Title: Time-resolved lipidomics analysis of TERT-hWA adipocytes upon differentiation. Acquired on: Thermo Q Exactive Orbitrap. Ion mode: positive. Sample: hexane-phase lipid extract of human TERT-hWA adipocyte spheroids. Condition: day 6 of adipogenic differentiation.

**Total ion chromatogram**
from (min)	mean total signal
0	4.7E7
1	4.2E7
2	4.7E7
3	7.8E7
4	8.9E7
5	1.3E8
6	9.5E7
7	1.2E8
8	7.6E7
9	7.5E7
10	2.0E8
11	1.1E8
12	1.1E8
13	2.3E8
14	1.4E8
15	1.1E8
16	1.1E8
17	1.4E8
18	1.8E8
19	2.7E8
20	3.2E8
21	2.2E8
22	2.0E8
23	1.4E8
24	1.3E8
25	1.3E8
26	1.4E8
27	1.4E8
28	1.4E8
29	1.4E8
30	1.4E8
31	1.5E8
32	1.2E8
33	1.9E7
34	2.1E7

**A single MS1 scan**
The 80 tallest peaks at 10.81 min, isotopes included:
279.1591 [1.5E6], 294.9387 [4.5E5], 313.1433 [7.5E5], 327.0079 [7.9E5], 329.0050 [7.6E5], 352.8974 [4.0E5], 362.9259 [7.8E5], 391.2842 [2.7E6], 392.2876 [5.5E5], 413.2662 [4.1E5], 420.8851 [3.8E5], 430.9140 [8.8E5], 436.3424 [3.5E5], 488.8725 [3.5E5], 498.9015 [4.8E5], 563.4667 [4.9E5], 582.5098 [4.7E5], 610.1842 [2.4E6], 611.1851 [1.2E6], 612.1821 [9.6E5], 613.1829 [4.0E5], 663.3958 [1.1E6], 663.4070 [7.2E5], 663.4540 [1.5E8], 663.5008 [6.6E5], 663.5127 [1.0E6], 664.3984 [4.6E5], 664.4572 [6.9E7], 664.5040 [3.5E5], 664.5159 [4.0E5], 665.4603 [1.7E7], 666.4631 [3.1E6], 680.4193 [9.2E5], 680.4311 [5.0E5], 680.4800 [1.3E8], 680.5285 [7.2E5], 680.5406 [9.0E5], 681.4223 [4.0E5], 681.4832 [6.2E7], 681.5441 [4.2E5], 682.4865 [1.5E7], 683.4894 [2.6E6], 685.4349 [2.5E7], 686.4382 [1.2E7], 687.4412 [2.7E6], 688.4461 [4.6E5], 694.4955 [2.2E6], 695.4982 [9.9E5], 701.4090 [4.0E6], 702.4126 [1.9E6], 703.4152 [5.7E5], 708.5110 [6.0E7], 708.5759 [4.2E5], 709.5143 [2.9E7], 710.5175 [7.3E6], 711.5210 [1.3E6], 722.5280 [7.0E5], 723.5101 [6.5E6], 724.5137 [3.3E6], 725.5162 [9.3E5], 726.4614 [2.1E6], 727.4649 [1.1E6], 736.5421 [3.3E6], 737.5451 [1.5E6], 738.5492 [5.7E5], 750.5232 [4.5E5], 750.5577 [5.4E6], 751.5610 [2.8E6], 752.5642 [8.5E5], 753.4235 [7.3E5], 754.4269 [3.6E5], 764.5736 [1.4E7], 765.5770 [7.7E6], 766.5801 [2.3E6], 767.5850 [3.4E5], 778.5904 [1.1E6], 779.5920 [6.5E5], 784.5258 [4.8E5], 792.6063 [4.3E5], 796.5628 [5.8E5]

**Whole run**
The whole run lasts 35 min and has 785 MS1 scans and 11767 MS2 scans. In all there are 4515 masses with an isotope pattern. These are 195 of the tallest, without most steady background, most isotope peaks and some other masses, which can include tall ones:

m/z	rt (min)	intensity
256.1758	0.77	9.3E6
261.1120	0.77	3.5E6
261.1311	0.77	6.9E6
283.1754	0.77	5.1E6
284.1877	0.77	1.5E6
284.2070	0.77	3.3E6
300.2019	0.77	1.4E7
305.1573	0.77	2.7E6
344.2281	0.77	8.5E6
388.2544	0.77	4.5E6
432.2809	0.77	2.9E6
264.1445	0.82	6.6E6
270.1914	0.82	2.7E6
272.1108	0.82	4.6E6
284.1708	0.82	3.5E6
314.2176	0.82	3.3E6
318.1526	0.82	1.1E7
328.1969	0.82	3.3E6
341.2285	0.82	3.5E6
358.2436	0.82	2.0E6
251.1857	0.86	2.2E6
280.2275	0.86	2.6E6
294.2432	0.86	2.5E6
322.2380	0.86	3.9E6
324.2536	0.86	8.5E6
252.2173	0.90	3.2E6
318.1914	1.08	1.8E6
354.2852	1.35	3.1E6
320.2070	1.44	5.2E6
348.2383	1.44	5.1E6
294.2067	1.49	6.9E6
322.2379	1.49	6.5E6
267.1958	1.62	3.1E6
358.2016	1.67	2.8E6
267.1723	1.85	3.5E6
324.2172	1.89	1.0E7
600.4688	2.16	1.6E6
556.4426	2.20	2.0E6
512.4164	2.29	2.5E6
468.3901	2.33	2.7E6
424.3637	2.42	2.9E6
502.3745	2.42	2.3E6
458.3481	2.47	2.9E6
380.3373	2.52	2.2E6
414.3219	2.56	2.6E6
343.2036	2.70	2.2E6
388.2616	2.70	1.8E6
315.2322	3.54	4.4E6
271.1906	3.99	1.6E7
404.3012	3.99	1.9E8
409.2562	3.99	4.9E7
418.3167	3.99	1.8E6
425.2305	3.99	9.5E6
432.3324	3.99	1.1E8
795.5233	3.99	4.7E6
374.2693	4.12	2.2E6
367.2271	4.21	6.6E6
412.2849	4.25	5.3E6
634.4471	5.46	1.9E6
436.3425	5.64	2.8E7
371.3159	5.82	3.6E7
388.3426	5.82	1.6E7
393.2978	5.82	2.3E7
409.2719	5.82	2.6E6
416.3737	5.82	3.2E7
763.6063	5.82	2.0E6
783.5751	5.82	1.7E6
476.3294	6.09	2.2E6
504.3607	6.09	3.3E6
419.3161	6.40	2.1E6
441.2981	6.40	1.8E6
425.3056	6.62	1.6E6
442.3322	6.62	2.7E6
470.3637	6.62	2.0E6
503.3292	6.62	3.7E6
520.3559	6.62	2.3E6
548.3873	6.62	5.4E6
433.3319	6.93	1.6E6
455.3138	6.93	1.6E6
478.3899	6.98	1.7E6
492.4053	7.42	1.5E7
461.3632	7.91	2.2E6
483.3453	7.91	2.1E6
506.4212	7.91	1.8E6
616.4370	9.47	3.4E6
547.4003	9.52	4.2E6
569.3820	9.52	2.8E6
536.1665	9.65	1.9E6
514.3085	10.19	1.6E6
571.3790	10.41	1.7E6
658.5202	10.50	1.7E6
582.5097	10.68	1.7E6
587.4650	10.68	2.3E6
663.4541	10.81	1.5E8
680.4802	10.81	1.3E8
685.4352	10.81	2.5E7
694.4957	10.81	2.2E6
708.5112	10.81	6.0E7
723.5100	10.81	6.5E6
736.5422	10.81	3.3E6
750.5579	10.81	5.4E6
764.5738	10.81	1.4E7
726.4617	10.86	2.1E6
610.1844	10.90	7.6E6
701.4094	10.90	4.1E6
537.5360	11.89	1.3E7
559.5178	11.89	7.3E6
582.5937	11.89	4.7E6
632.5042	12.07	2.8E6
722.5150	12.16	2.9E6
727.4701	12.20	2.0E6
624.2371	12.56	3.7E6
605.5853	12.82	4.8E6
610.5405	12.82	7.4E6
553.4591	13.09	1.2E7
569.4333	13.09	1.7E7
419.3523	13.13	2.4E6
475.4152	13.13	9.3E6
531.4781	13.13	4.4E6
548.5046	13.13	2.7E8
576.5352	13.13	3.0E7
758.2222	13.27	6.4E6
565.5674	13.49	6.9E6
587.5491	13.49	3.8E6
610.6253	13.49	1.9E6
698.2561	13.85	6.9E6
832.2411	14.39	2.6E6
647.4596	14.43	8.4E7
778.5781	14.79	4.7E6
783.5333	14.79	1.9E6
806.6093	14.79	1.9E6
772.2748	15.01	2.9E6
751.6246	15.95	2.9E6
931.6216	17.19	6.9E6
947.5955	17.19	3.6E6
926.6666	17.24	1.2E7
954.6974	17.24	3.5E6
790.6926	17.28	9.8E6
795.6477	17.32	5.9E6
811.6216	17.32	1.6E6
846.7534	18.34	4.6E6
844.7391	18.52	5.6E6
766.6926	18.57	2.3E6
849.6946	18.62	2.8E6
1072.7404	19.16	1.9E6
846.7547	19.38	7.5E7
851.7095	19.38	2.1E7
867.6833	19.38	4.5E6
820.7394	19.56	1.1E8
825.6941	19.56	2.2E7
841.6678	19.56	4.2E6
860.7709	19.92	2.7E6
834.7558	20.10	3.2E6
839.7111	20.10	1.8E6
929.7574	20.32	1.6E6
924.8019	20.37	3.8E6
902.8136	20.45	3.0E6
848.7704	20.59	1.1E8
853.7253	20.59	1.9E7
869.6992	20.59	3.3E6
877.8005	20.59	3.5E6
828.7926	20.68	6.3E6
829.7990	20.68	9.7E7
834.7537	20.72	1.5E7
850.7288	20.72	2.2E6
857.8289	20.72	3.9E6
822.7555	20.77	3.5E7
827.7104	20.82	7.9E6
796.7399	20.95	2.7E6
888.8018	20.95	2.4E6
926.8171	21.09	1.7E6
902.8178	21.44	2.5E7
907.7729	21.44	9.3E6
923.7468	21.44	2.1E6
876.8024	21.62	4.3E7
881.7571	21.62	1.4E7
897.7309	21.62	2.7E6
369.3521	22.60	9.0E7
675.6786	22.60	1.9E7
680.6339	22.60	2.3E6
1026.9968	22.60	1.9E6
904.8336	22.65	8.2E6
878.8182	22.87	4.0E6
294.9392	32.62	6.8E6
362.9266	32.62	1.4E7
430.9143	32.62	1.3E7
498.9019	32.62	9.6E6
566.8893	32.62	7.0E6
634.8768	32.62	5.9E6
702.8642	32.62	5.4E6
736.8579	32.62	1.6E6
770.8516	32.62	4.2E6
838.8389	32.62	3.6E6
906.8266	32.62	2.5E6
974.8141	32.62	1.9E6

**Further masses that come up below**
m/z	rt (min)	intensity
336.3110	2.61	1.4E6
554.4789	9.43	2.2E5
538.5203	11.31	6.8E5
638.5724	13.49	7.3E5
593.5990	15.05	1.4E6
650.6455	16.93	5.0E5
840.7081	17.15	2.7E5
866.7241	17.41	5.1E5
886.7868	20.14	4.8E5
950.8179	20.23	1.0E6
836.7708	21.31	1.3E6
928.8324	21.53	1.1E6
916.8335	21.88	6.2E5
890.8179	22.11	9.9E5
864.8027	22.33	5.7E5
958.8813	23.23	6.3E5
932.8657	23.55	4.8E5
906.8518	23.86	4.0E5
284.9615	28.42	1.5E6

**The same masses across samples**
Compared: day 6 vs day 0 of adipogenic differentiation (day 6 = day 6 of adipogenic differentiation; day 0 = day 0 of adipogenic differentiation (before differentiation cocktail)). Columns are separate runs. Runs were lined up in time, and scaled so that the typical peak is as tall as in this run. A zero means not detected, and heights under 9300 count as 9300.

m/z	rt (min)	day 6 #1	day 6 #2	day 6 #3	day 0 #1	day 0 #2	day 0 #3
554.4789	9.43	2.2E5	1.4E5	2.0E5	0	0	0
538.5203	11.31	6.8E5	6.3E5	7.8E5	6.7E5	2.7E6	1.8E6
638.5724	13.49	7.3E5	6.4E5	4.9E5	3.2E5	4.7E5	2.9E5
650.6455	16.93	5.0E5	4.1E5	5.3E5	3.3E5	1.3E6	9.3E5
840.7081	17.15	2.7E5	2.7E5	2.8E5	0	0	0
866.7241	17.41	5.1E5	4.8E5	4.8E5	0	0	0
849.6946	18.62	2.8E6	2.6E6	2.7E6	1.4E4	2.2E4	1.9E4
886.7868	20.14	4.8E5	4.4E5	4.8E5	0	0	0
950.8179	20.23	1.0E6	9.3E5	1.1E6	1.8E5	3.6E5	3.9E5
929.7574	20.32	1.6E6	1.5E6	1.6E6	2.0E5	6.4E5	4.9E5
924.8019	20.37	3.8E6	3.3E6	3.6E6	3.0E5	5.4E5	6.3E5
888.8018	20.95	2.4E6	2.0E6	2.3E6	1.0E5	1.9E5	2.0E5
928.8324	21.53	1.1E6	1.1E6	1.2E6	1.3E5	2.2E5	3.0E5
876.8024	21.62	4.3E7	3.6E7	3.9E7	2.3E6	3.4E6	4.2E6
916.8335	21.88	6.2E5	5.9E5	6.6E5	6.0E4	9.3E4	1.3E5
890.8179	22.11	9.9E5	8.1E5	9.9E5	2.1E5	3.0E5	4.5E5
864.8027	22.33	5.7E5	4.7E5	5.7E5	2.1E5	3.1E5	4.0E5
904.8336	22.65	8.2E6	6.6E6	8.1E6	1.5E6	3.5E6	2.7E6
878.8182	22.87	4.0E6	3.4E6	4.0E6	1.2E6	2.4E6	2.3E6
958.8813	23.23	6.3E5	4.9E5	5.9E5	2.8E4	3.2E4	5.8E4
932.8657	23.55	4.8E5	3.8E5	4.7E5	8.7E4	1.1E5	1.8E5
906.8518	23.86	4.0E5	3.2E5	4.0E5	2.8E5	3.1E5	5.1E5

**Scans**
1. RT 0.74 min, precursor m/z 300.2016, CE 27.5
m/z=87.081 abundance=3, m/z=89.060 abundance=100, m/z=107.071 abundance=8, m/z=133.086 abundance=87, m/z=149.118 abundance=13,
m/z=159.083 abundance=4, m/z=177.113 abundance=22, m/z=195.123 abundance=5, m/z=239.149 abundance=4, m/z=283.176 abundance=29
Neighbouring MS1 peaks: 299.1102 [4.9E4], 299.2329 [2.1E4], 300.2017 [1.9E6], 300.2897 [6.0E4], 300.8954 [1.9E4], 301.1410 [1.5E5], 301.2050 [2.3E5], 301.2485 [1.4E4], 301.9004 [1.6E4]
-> C12H26O7, seen as [M+NH4]+; assigned to Hexaethylene glycol, OCCOCCOCCOCCOCCOCCO. Class: Organooxygen compounds.
Structure candidates for C12H26O7 [M+NH4]+, most likely first:
  Hexaethylene glycol, OCCOCCOCCOCCOCCOCCO 0.93
  none of these 0.07
Fragment ions:
  89.060 = C4H9O2+
  107.071 = C4H11O3+
  133.086 = C6H13O3+
  149.118 = C7H17O3+
  195.123 = C8H19O5+
  239.149 = C10H23O6+ (loss of C2H7NO)
  283.176 = C12H27O7+ (loss of NH3)

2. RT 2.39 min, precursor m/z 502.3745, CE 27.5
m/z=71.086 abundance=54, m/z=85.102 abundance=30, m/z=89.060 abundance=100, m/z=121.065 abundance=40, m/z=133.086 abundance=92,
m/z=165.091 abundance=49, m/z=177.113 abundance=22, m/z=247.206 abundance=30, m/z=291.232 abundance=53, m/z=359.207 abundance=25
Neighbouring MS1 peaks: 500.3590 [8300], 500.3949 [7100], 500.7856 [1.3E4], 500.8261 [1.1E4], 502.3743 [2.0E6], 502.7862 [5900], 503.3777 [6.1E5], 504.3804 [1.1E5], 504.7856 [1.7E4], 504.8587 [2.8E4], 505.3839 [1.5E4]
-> [M+NH4]+ of C27H48O7; a weak lead is CCCCCCCCCc1ccc(OCCOCCOCCOCCOCCOCCO)cc1 or something close to it. Class: Phenol ethers.
Structure candidates for C27H48O7 [M+NH4]+, most likely first:
  CCCCCCCCCc1ccc(OCCOCCOCCOCCOCCOCCO)cc1 0.41
  CCCCCCC(C)(C)c1ccc(OCCOCCOCCOCCOCCOCCO)cc1 0.15
  CCCCCCCCCc1ccccc1OCCOCCOCCOCCOCCOCCO 0.05
  none of these 0.39
Fragment ions:
  71.086 = C5H11+
  85.102 = C6H13+
  121.065 = C8H9O+
  165.091 = C10H13O2+
  247.206 = C17H27O+
  359.207 = C18H31O7+

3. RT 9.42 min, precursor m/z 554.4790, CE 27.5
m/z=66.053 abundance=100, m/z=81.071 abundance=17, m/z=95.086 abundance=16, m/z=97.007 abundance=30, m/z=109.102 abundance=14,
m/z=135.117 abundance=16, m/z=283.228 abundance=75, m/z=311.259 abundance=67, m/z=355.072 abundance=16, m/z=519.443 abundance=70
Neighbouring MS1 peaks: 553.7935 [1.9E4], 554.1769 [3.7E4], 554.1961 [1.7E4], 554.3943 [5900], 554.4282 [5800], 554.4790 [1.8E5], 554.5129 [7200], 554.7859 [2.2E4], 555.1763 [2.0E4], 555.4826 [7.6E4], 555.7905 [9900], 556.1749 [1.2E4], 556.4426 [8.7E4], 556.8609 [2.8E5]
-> Lipid: DG 14:1_16:1 (C33H60O5, [M+NH4]+). Double-bond positions are not determined.
Fragment ions:
  81.071 = C6H9+
  95.086 = C7H11+
  109.102 = C8H13+
  135.117 = C10H15+
  283.228 = C17H31O3+
  311.259 = C19H35O3+
  519.443 = C33H59O4+ (loss of H2O + NH3)

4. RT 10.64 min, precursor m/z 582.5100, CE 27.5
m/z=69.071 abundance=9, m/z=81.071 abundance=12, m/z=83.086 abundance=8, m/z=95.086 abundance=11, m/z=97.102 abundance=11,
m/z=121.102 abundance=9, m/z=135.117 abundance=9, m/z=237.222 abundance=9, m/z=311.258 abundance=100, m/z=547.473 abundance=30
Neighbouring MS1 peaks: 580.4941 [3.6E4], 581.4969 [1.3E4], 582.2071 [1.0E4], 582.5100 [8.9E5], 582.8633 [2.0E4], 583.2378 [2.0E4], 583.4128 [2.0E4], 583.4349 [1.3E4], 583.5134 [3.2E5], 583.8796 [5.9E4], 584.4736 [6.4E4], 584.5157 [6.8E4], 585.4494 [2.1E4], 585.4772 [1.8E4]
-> Fragments are those of a diacylglycerol. Mass fits DG 16:1_16:1, C35H64O5, as [M+NH4]+.
Fragment ions:
  69.071 = C5H9+
  81.071 = C6H9+
  83.086 = C6H11+
  95.086 = C7H11+
  97.102 = C7H13+
  121.102 = C9H13+
  135.117 = C10H15+
  237.222 = C16H29O+
  311.258 = C19H35O3+
  547.473 = C35H63O4+ (loss of H2O + NH3)

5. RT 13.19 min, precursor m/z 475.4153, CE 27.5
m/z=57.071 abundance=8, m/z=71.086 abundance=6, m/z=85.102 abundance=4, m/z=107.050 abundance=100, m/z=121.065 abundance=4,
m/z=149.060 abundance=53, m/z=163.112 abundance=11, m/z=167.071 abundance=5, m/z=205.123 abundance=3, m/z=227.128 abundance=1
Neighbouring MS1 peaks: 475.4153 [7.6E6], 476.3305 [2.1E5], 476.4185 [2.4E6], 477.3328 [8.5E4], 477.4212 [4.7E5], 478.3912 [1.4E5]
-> Likely octadecyl 3-(3-tert-butyl-4-hydroxyphenyl)propanoate, CCCCCCCCCCCCCCCCCCOC(=O)CCc1ccc(O)c(C(C)(C)C)c1 or a close isomer (C31H54O3, [M+H]+). Class: Fatty Acyls.
Fragment ions:
  57.071 = C4H9+
  71.086 = C5H11+
  85.102 = C6H13+
  107.050 = C7H7O+
  149.060 = C9H9O2+
  163.112 = C11H15O+
  167.071 = C9H11O3+

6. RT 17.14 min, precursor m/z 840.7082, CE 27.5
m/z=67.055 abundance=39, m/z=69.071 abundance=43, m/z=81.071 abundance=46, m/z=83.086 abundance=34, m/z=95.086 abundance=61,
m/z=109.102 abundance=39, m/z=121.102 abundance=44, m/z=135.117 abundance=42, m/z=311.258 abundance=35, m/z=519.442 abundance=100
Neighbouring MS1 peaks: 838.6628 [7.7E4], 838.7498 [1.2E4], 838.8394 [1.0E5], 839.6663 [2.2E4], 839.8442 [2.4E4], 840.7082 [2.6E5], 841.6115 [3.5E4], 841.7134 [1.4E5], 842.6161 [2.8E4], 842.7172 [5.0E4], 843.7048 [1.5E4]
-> triacylglycerol; TG 50:6; C53H90O6; [M+NH4]+.
Fragment ions:
  67.055 = C5H7+
  69.071 = C5H9+
  81.071 = C6H9+
  83.086 = C6H11+
  95.086 = C7H11+
  109.102 = C8H13+
  121.102 = C9H13+
  135.117 = C10H15+
  311.258 = C19H35O3+
  519.442 = C33H59O4+

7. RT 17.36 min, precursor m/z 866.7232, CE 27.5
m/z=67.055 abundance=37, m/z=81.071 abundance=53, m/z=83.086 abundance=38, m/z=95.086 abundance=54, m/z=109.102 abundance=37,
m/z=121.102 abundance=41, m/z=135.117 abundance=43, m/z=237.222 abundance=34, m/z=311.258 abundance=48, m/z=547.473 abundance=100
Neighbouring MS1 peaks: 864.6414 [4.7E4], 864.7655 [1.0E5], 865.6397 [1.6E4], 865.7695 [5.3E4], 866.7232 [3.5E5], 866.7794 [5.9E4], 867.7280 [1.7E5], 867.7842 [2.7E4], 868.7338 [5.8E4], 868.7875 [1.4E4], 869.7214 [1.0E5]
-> [M+NH4]+ of TG 52:7, C55H92O6 (rule-based lipid annotation).
Fragment ions:
  67.055 = C5H7+
  81.071 = C6H9+
  83.086 = C6H11+
  95.086 = C7H11+
  109.102 = C8H13+
  121.102 = C9H13+
  135.117 = C10H15+
  237.222 = C16H29O+
  311.258 = C19H35O3+
  547.473 = C35H63O4+

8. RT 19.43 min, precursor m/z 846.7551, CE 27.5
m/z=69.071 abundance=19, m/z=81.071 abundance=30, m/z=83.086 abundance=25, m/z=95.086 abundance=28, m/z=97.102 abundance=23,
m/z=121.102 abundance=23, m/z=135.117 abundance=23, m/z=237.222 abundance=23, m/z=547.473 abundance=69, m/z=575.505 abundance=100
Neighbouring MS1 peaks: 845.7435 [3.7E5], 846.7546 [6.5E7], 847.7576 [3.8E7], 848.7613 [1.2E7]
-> Level 3: TG 50:3 | C53H96O6 | [M+NH4]+.
Fragment ions:
  69.071 = C5H9+
  81.071 = C6H9+
  83.086 = C6H11+
  95.086 = C7H11+
  97.102 = C7H13+
  121.102 = C9H13+
  135.117 = C10H15+
  237.222 = C16H29O+
  547.473 = C35H63O4+
  575.505 = C37H67O4+

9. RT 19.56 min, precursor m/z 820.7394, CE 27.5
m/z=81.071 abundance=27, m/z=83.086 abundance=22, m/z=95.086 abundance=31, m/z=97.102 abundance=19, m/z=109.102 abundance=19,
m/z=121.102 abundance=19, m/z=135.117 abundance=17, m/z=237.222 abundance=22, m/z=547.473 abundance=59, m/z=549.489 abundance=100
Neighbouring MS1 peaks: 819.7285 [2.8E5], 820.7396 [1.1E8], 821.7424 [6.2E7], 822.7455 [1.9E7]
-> Level 3: TG 48:2 | C51H94O6 | [M+NH4]+. Sum composition; the individual chains are not resolved.
Fragment ions:
  81.071 = C6H9+
  83.086 = C6H11+
  95.086 = C7H11+
  97.102 = C7H13+
  109.102 = C8H13+
  121.102 = C9H13+
  135.117 = C10H15+
  237.222 = C16H29O+
  547.473 = C35H63O4+
  549.489 = C35H65O4+

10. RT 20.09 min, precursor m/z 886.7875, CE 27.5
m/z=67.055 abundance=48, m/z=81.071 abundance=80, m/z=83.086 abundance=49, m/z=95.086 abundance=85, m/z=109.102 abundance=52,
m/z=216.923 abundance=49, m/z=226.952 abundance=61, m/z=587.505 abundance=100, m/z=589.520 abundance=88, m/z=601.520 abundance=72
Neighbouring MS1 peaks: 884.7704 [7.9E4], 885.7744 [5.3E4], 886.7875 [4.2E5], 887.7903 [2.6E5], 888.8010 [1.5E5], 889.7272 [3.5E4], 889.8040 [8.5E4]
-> triacylglycerol; TG 53:4; C56H100O6; [M+NH4]+. Sum composition; the individual chains are not resolved.
Fragment ions:
  67.055 = C5H7+
  81.071 = C6H9+
  83.086 = C6H11+
  95.086 = C7H11+
  109.102 = C8H13+
  587.505 = C38H67O4+
  589.520 = C38H69O4+
  601.520 = C39H69O4+

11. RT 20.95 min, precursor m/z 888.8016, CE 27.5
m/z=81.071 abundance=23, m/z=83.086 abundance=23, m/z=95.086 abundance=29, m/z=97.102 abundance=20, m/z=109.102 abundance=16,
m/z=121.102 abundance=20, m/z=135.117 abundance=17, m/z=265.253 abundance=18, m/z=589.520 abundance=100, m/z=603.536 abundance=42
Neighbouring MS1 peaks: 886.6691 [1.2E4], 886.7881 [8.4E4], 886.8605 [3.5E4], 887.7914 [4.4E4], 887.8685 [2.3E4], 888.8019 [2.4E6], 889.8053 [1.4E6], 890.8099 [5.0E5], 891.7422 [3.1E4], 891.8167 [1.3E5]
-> Level 3: TG 53:3 | C56H102O6 | [M+NH4]+. Sum composition; the individual chains are not resolved.
Fragment ions:
  81.071 = C6H9+
  83.086 = C6H11+
  95.086 = C7H11+
  97.102 = C7H13+
  109.102 = C8H13+
  121.102 = C9H13+
  135.117 = C10H15+
  265.253 = C18H33O+
  589.520 = C38H69O4+
  603.536 = C39H71O4+

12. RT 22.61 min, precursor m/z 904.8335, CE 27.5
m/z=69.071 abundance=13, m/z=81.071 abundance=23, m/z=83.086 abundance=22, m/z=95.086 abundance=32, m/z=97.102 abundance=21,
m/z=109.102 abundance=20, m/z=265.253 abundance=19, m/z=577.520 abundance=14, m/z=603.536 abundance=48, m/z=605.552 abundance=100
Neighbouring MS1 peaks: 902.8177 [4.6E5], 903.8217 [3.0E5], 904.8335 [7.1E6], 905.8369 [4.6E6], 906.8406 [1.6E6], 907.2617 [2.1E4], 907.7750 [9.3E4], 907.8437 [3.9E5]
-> [M+NH4]+ of TG 54:2, C57H106O6 (rule-based lipid annotation). Sum composition; the individual chains are not resolved.
Fragment ions:
  69.071 = C5H9+
  81.071 = C6H9+
  83.086 = C6H11+
  95.086 = C7H11+
  97.102 = C7H13+
  109.102 = C8H13+
  265.253 = C18H33O+
  577.520 = C37H69O4+
  603.536 = C39H71O4+
  605.552 = C39H73O4+

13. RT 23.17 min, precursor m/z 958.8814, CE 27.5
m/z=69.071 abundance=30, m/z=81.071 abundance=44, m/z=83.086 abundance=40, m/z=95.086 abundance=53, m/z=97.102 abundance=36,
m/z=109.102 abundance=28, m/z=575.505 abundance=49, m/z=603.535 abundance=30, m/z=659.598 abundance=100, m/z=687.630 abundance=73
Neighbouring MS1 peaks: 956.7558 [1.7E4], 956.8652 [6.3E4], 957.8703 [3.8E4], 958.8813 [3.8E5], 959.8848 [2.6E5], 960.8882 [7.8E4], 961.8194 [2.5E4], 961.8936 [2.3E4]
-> triacylglycerol; TG 58:3; C61H112O6; [M+NH4]+. Sum composition; the individual chains are not resolved.
Fragment ions:
  69.071 = C5H9+
  81.071 = C6H9+
  83.086 = C6H11+
  95.086 = C7H11+
  97.102 = C7H13+
  109.102 = C8H13+
  575.505 = C37H67O4+
  603.535 = C39H71O4+
  659.598 = C43H79O4+
  687.630 = C45H83O4+

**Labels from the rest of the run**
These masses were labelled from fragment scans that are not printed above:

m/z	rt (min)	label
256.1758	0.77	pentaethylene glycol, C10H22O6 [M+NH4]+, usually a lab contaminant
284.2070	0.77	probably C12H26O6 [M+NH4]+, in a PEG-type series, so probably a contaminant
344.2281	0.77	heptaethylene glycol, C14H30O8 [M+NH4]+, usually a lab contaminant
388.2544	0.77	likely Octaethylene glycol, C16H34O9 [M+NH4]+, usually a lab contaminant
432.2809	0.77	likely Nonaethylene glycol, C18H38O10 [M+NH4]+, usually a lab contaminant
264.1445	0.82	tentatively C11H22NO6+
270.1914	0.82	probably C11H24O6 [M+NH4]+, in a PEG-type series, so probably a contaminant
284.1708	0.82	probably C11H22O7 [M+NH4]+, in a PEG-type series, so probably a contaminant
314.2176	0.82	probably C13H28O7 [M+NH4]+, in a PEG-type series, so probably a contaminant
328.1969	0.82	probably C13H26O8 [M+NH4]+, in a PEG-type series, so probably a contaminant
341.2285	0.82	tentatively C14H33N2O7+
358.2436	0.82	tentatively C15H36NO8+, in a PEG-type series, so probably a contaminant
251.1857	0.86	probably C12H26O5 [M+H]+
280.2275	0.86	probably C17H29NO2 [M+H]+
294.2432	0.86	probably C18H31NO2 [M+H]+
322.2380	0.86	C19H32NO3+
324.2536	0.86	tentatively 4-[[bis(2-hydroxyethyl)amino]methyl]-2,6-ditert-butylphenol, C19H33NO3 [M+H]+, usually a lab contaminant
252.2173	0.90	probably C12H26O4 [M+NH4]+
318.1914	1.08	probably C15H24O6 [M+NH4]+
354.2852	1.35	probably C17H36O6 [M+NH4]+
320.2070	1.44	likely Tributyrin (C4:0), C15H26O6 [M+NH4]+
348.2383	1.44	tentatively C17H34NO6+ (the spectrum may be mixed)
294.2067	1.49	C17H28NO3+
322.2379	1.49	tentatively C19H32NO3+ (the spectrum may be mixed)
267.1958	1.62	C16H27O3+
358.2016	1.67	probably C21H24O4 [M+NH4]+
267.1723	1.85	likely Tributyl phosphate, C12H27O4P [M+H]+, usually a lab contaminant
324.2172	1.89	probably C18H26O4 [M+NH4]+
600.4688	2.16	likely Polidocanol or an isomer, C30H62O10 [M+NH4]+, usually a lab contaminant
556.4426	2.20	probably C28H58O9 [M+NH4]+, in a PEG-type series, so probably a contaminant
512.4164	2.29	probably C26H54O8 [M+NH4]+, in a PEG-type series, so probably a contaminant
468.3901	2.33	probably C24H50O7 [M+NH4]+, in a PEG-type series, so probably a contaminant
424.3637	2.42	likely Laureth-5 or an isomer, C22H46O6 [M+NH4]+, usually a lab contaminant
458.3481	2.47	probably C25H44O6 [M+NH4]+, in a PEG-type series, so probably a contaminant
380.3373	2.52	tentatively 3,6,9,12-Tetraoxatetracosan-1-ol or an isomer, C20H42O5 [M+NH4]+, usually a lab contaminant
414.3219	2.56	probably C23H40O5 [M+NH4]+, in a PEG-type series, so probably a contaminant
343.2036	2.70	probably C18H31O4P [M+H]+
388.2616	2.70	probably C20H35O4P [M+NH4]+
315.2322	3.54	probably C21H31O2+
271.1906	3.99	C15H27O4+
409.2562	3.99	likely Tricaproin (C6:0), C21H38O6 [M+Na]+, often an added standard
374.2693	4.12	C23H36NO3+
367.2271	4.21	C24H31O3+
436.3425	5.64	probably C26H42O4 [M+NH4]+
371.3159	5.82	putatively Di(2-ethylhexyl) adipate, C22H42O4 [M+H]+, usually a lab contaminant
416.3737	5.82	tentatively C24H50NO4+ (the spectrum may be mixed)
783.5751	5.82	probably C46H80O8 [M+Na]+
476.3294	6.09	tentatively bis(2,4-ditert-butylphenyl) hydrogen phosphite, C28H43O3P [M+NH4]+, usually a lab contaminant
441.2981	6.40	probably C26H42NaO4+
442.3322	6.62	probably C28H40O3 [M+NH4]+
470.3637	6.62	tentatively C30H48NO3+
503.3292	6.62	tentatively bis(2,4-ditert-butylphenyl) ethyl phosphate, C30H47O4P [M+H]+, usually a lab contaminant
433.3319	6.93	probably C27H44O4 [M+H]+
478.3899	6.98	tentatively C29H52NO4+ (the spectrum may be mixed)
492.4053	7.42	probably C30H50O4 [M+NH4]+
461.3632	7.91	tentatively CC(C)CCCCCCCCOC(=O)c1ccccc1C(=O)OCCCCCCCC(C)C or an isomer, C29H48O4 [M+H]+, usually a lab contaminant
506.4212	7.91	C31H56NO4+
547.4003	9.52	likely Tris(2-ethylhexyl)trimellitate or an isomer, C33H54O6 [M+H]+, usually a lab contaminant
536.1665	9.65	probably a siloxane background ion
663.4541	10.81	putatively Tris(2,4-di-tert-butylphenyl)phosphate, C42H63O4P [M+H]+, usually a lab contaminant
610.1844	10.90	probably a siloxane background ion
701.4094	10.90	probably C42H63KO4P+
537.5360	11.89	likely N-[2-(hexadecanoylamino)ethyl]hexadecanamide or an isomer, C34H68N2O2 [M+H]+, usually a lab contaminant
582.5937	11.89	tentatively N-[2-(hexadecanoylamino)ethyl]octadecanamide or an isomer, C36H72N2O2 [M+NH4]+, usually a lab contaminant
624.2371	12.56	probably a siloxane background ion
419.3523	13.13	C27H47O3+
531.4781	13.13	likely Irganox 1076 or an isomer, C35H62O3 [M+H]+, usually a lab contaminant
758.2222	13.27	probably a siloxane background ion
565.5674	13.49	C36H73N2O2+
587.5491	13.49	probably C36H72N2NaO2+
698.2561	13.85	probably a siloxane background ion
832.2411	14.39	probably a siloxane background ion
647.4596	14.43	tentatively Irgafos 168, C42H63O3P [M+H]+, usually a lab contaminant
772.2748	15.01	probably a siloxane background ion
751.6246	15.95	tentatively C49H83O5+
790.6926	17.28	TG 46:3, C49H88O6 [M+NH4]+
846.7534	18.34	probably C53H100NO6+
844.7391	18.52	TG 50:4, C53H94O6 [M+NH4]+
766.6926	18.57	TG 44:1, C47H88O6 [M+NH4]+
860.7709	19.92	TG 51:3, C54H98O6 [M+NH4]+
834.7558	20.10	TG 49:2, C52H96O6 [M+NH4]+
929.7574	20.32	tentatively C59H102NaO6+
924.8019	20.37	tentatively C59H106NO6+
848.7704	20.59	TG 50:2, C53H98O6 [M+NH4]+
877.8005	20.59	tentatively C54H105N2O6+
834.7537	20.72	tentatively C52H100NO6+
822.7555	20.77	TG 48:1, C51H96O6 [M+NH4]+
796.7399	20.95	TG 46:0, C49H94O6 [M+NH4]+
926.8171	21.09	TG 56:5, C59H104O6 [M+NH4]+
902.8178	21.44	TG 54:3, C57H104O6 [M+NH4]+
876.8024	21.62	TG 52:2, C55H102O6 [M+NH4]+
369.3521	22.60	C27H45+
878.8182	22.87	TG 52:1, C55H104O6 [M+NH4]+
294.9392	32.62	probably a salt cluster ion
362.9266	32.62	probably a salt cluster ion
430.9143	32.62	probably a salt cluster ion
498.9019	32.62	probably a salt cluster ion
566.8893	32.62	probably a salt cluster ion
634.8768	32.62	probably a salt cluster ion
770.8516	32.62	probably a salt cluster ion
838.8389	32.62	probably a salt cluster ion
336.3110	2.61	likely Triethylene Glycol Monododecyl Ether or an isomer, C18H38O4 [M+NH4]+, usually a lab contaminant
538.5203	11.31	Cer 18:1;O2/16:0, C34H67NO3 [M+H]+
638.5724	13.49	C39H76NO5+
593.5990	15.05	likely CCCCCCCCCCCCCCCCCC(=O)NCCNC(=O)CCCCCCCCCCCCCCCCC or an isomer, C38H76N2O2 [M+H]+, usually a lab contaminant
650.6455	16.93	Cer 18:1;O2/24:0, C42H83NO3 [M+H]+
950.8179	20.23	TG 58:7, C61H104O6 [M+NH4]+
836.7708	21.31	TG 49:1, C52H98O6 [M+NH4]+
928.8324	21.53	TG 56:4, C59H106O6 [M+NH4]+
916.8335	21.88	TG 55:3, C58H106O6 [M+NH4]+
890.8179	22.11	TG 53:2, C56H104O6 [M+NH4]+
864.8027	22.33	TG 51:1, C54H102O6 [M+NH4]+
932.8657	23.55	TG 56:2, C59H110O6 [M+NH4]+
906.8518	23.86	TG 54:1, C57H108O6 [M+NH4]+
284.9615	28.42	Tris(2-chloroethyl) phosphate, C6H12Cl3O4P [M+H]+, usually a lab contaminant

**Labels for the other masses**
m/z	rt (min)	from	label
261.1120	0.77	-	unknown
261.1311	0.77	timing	probably [M+Na]+ of the molecule that gives 256.1758 (pentaethylene glycol), usually a lab contaminant
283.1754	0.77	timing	probably [M+H]+ of the molecule that gives 300.2019 (Hexaethylene glycol), usually a lab contaminant
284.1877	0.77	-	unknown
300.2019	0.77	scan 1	Hexaethylene glycol, C12H26O7 [M+NH4]+, usually a lab contaminant
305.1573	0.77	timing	probably [M+Na]+ of the molecule that gives 300.2019 (Hexaethylene glycol), usually a lab contaminant
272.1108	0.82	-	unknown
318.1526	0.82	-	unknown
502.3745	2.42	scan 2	tentatively CCCCCCCCCc1ccc(OCCOCCOCCOCCOCCOCCO)cc1 or an isomer, C27H48O7 [M+NH4]+, usually a lab contaminant
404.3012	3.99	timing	probably [M+NH4]+ of the molecule that gives 409.2562 (likely Tricaproin (C6:0)), often an added standard
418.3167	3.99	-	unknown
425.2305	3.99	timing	probably [M+K]+ of the molecule that gives 409.2562 (likely Tricaproin (C6:0)), often an added standard
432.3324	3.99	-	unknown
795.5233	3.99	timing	probably [2M+Na]+ of the molecule that gives 409.2562 (likely Tricaproin (C6:0)), often an added standard
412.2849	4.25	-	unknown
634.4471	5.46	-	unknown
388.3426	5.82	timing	probably [M+NH4]+ of the molecule that gives 371.3159 (putatively Di(2-ethylhexyl) adipate), usually a lab contaminant
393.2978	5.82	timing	probably [M+Na]+ of the molecule that gives 371.3159 (putatively Di(2-ethylhexyl) adipate), usually a lab contaminant
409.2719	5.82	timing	probably [M+K]+ of the molecule that gives 371.3159 (putatively Di(2-ethylhexyl) adipate), usually a lab contaminant
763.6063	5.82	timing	probably [2M+Na]+ of the molecule that gives 371.3159 (putatively Di(2-ethylhexyl) adipate), usually a lab contaminant
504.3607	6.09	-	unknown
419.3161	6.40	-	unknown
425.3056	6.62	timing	probably [M+H]+ of the molecule that gives 442.3322 (C28H40O3)
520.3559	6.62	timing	probably [M+NH4]+ of the molecule that gives 503.3292 (tentatively bis(2,4-ditert-butylphenyl) ethyl phosphate), usually a lab contaminant
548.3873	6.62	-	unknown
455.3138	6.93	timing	probably [M+Na]+ of the molecule that gives 433.3319 (C27H44O4)
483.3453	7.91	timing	probably [M+Na]+ of the molecule that gives 461.3632 (C29H48O4), usually a lab contaminant
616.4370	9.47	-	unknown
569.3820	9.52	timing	probably [M+Na]+ of the molecule that gives 547.4003 (likely Tris(2-ethylhexyl)trimellitate or an isomer), usually a lab contaminant
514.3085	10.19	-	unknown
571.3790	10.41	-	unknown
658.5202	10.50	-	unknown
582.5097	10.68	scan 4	DG 16:1_16:1, C35H64O5 [M+NH4]+
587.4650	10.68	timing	probably [M+Na]+ of the molecule that gives 582.5097 (DG 16:1_16:1)
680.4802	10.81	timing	probably [M+NH4]+ of the molecule that gives 663.4541 (putatively Tris(2,4-di-tert-butylphenyl)phosphate), usually a lab contaminant
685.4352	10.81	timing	probably [M+Na]+ of the molecule that gives 663.4541 (putatively Tris(2,4-di-tert-butylphenyl)phosphate), usually a lab contaminant
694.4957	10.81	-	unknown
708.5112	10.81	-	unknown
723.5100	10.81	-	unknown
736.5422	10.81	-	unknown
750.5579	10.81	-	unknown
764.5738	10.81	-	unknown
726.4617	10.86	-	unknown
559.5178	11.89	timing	probably [M+Na]+ of the molecule that gives 537.5360 (likely N-[2-(hexadecanoylamino)ethyl]hexadecanamide or an isomer), usually a lab contaminant
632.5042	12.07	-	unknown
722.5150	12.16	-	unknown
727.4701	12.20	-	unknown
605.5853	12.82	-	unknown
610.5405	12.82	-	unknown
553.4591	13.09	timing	probably [M+Na]+ of the molecule that gives 531.4781 (likely Irganox 1076 or an isomer), usually a lab contaminant
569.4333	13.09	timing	probably [M+K]+ of the molecule that gives 531.4781 (likely Irganox 1076 or an isomer), usually a lab contaminant
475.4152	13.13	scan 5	likely octadecyl 3-(3-tert-butyl-4-hydroxyphenyl)propanoate or an isomer, C31H54O3 [M+H]+, usually a lab contaminant
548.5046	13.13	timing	probably [M+NH4]+ of the molecule that gives 531.4781 (likely Irganox 1076 or an isomer), usually a lab contaminant
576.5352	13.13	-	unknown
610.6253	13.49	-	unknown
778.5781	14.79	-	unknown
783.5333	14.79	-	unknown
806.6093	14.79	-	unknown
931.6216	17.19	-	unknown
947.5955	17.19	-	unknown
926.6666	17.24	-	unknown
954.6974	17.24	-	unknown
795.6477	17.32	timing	probably [M+Na]+ of the molecule that gives 790.6926 (TG 46:3)
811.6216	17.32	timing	probably [M+K]+ of the molecule that gives 790.6926 (TG 46:3)
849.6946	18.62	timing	probably [M+Na]+ of the molecule that gives 844.7391 (TG 50:4)
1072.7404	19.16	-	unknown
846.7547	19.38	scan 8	TG 50:3, C53H96O6 [M+NH4]+
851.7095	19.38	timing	probably [M+Na]+ of the molecule that gives 846.7547 (TG 50:3)
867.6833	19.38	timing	probably [M+K]+ of the molecule that gives 846.7547 (TG 50:3)
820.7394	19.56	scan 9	TG 48:2, C51H94O6 [M+NH4]+
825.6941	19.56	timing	probably [M+Na]+ of the molecule that gives 820.7394 (TG 48:2)
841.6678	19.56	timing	probably [M+K]+ of the molecule that gives 820.7394 (TG 48:2)
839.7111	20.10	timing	probably [M+Na]+ of the molecule that gives 834.7558 (TG 49:2)
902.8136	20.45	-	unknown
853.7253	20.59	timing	probably [M+Na]+ of the molecule that gives 848.7704 (TG 50:2)
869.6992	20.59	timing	probably [M+K]+ of the molecule that gives 848.7704 (TG 50:2)
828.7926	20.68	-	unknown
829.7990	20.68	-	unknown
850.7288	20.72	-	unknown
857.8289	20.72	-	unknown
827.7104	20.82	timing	probably [M+Na]+ of the molecule that gives 822.7555 (TG 48:1)
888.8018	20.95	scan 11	TG 53:3, C56H102O6 [M+NH4]+
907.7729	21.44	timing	probably [M+Na]+ of the molecule that gives 902.8178 (TG 54:3)
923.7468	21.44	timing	probably [M+K]+ of the molecule that gives 902.8178 (TG 54:3)
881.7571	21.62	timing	probably [M+Na]+ of the molecule that gives 876.8024 (TG 52:2)
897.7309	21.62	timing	probably [M+K]+ of the molecule that gives 876.8024 (TG 52:2)
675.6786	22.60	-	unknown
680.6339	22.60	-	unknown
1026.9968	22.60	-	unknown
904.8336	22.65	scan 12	TG 54:2, C57H106O6 [M+NH4]+
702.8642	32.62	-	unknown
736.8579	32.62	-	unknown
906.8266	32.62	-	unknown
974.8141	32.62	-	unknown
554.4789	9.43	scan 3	DG 14:1_16:1, C33H60O5 [M+NH4]+
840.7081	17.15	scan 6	TG 50:6, C53H90O6 [M+NH4]+
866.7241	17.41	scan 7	TG 52:7, C55H92O6 [M+NH4]+
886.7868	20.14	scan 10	TG 53:4, C56H100O6 [M+NH4]+
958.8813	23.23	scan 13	TG 58:3, C61H112O6 [M+NH4]+

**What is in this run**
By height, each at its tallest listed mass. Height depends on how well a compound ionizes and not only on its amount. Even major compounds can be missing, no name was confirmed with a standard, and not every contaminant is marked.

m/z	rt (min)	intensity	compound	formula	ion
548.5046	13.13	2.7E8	likely Irganox 1076 or an isomer, usually a lab contaminant	C35H62O3	probably [M+NH4]+
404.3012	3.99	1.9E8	likely Tricaproin (C6:0), often an added standard	C21H38O6	probably [M+NH4]+
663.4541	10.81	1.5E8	putatively Tris(2,4-di-tert-butylphenyl)phosphate, usually a lab contaminant	C42H63O4P	[M+H]+
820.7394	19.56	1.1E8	TG 48:2	C51H94O6	[M+NH4]+
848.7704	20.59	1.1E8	TG 50:2	C53H98O6	[M+NH4]+
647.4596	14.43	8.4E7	tentatively Irgafos 168, usually a lab contaminant	C42H63O3P	[M+H]+
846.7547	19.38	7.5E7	TG 50:3	C53H96O6	[M+NH4]+
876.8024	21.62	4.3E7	TG 52:2	C55H102O6	[M+NH4]+
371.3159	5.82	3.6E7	putatively Di(2-ethylhexyl) adipate, usually a lab contaminant	C22H42O4	[M+H]+
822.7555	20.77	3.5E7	TG 48:1	C51H96O6	[M+NH4]+
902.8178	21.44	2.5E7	TG 54:3	C57H104O6	[M+NH4]+
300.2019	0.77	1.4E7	Hexaethylene glycol, usually a lab contaminant	C12H26O7	[M+NH4]+
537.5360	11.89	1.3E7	likely N-[2-(hexadecanoylamino)ethyl]hexadecanamide or an isomer, usually a lab contaminant	C34H68N2O2	[M+H]+
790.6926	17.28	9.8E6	TG 46:3	C49H88O6	[M+NH4]+
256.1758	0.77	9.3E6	pentaethylene glycol, usually a lab contaminant	C10H22O6	[M+NH4]+
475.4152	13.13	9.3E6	likely octadecyl 3-(3-tert-butyl-4-hydroxyphenyl)propanoate or an isomer, usually a lab contaminant	C31H54O3	[M+H]+
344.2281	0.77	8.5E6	heptaethylene glycol, usually a lab contaminant	C14H30O8	[M+NH4]+
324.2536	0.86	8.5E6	tentatively 4-[[bis(2-hydroxyethyl)amino]methyl]-2,6-ditert-butylphenol, usually a lab contaminant	C19H33NO3	[M+H]+
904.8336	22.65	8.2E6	TG 54:2	C57H106O6	[M+NH4]+
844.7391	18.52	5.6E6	TG 50:4	C53H94O6	[M+NH4]+
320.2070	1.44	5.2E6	likely Tributyrin (C4:0)	C15H26O6	[M+NH4]+
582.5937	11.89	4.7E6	tentatively N-[2-(hexadecanoylamino)ethyl]octadecanamide or an isomer, usually a lab contaminant	C36H72N2O2	[M+NH4]+
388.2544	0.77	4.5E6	likely Octaethylene glycol, usually a lab contaminant	C16H34O9	[M+NH4]+
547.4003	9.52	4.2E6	likely Tris(2-ethylhexyl)trimellitate or an isomer, usually a lab contaminant	C33H54O6	[M+H]+
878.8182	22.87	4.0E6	TG 52:1	C55H104O6	[M+NH4]+
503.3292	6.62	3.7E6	tentatively bis(2,4-ditert-butylphenyl) ethyl phosphate, usually a lab contaminant	C30H47O4P	[M+H]+
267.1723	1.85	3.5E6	likely Tributyl phosphate, usually a lab contaminant	C12H27O4P	[M+H]+
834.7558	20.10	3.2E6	TG 49:2	C52H96O6	[M+NH4]+
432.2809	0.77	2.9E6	likely Nonaethylene glycol, usually a lab contaminant	C18H38O10	[M+NH4]+
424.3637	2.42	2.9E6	likely Laureth-5 or an isomer, usually a lab contaminant	C22H46O6	[M+NH4]+
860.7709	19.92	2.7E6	TG 51:3	C54H98O6	[M+NH4]+
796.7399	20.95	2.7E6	TG 46:0	C49H94O6	[M+NH4]+
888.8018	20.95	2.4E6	TG 53:3	C56H102O6	[M+NH4]+
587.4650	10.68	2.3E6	DG 16:1_16:1	C35H64O5	probably [M+Na]+
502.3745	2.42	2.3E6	tentatively CCCCCCCCCc1ccc(OCCOCCOCCOCCOCCOCCO)cc1 or an isomer, usually a lab contaminant	C27H48O7	[M+NH4]+
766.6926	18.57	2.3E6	TG 44:1	C47H88O6	[M+NH4]+
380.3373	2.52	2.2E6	tentatively 3,6,9,12-Tetraoxatetracosan-1-ol or an isomer, usually a lab contaminant	C20H42O5	[M+NH4]+
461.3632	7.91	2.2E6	tentatively CC(C)CCCCCCCCOC(=O)c1ccccc1C(=O)OCCCCCCCC(C)C or an isomer, usually a lab contaminant	C29H48O4	[M+H]+
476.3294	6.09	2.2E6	tentatively bis(2,4-ditert-butylphenyl) hydrogen phosphite, usually a lab contaminant	C28H43O3P	[M+NH4]+
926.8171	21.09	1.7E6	TG 56:5	C59H104O6	[M+NH4]+
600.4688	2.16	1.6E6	likely Polidocanol or an isomer, usually a lab contaminant	C30H62O10	[M+NH4]+
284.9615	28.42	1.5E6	Tris(2-chloroethyl) phosphate, usually a lab contaminant	C6H12Cl3O4P	[M+H]+
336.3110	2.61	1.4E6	likely Triethylene Glycol Monododecyl Ether or an isomer, usually a lab contaminant	C18H38O4	[M+NH4]+
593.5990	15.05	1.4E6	likely CCCCCCCCCCCCCCCCCC(=O)NCCNC(=O)CCCCCCCCCCCCCCCCC or an isomer, usually a lab contaminant	C38H76N2O2	[M+H]+
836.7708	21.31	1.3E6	TG 49:1	C52H98O6	[M+NH4]+

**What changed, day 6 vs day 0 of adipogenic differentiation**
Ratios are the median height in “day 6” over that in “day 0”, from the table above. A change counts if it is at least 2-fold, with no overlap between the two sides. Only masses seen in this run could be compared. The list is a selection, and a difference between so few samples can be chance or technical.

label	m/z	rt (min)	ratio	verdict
probably [M+Na]+ of the molecule that gives 844.7391 (TG 50:4)	849.6946	18.62	140	higher in day 6
TG 52:7, C55H92O6 [M+NH4]+	866.7241	17.41	over 52	higher in day 6, not detected in day 0
TG 53:4, C56H100O6 [M+NH4]+	886.7868	20.14	over 52	higher in day 6, not detected in day 0
TG 50:6, C53H90O6 [M+NH4]+	840.7081	17.15	over 29	higher in day 6, not detected in day 0
DG 14:1_16:1, C33H60O5 [M+NH4]+	554.4789	9.43	over 22	higher in day 6, not detected in day 0
TG 58:3, C61H112O6 [M+NH4]+	958.8813	23.23	18	higher in day 6
TG 53:3, C56H102O6 [M+NH4]+	888.8018	20.95	12	higher in day 6
TG 52:2, C55H102O6 [M+NH4]+	876.8024	21.62	11	higher in day 6
TG 55:3, C58H106O6 [M+NH4]+	916.8335	21.88	6.7	higher in day 6
tentatively C59H106NO6+	924.8019	20.37	6.7	higher in day 6
TG 56:4, C59H106O6 [M+NH4]+	928.8324	21.53	5	higher in day 6
TG 56:2, C59H110O6 [M+NH4]+	932.8657	23.55	4.3	higher in day 6
TG 53:2, C56H104O6 [M+NH4]+	890.8179	22.11	3.3	higher in day 6
tentatively C59H102NaO6+	929.7574	20.32	3.3	higher in day 6
TG 54:2, C57H106O6 [M+NH4]+	904.8336	22.65	3	higher in day 6
TG 58:7, C61H104O6 [M+NH4]+	950.8179	20.23	2.8	higher in day 6
C39H76NO5+	638.5724	13.49	2	higher in day 6
TG 51:1, C54H102O6 [M+NH4]+	864.8027	22.33	1.8	no clear change
TG 52:1, C55H104O6 [M+NH4]+	878.8182	22.87	1.7	no clear change
TG 54:1, C57H108O6 [M+NH4]+	906.8518	23.86	1.3	no clear change
Cer 18:1;O2/24:0, C42H83NO3 [M+H]+	650.6455	16.93	0.54	no clear change
Cer 18:1;O2/16:0, C34H67NO3 [M+H]+	538.5203	11.31	0.38	no clear change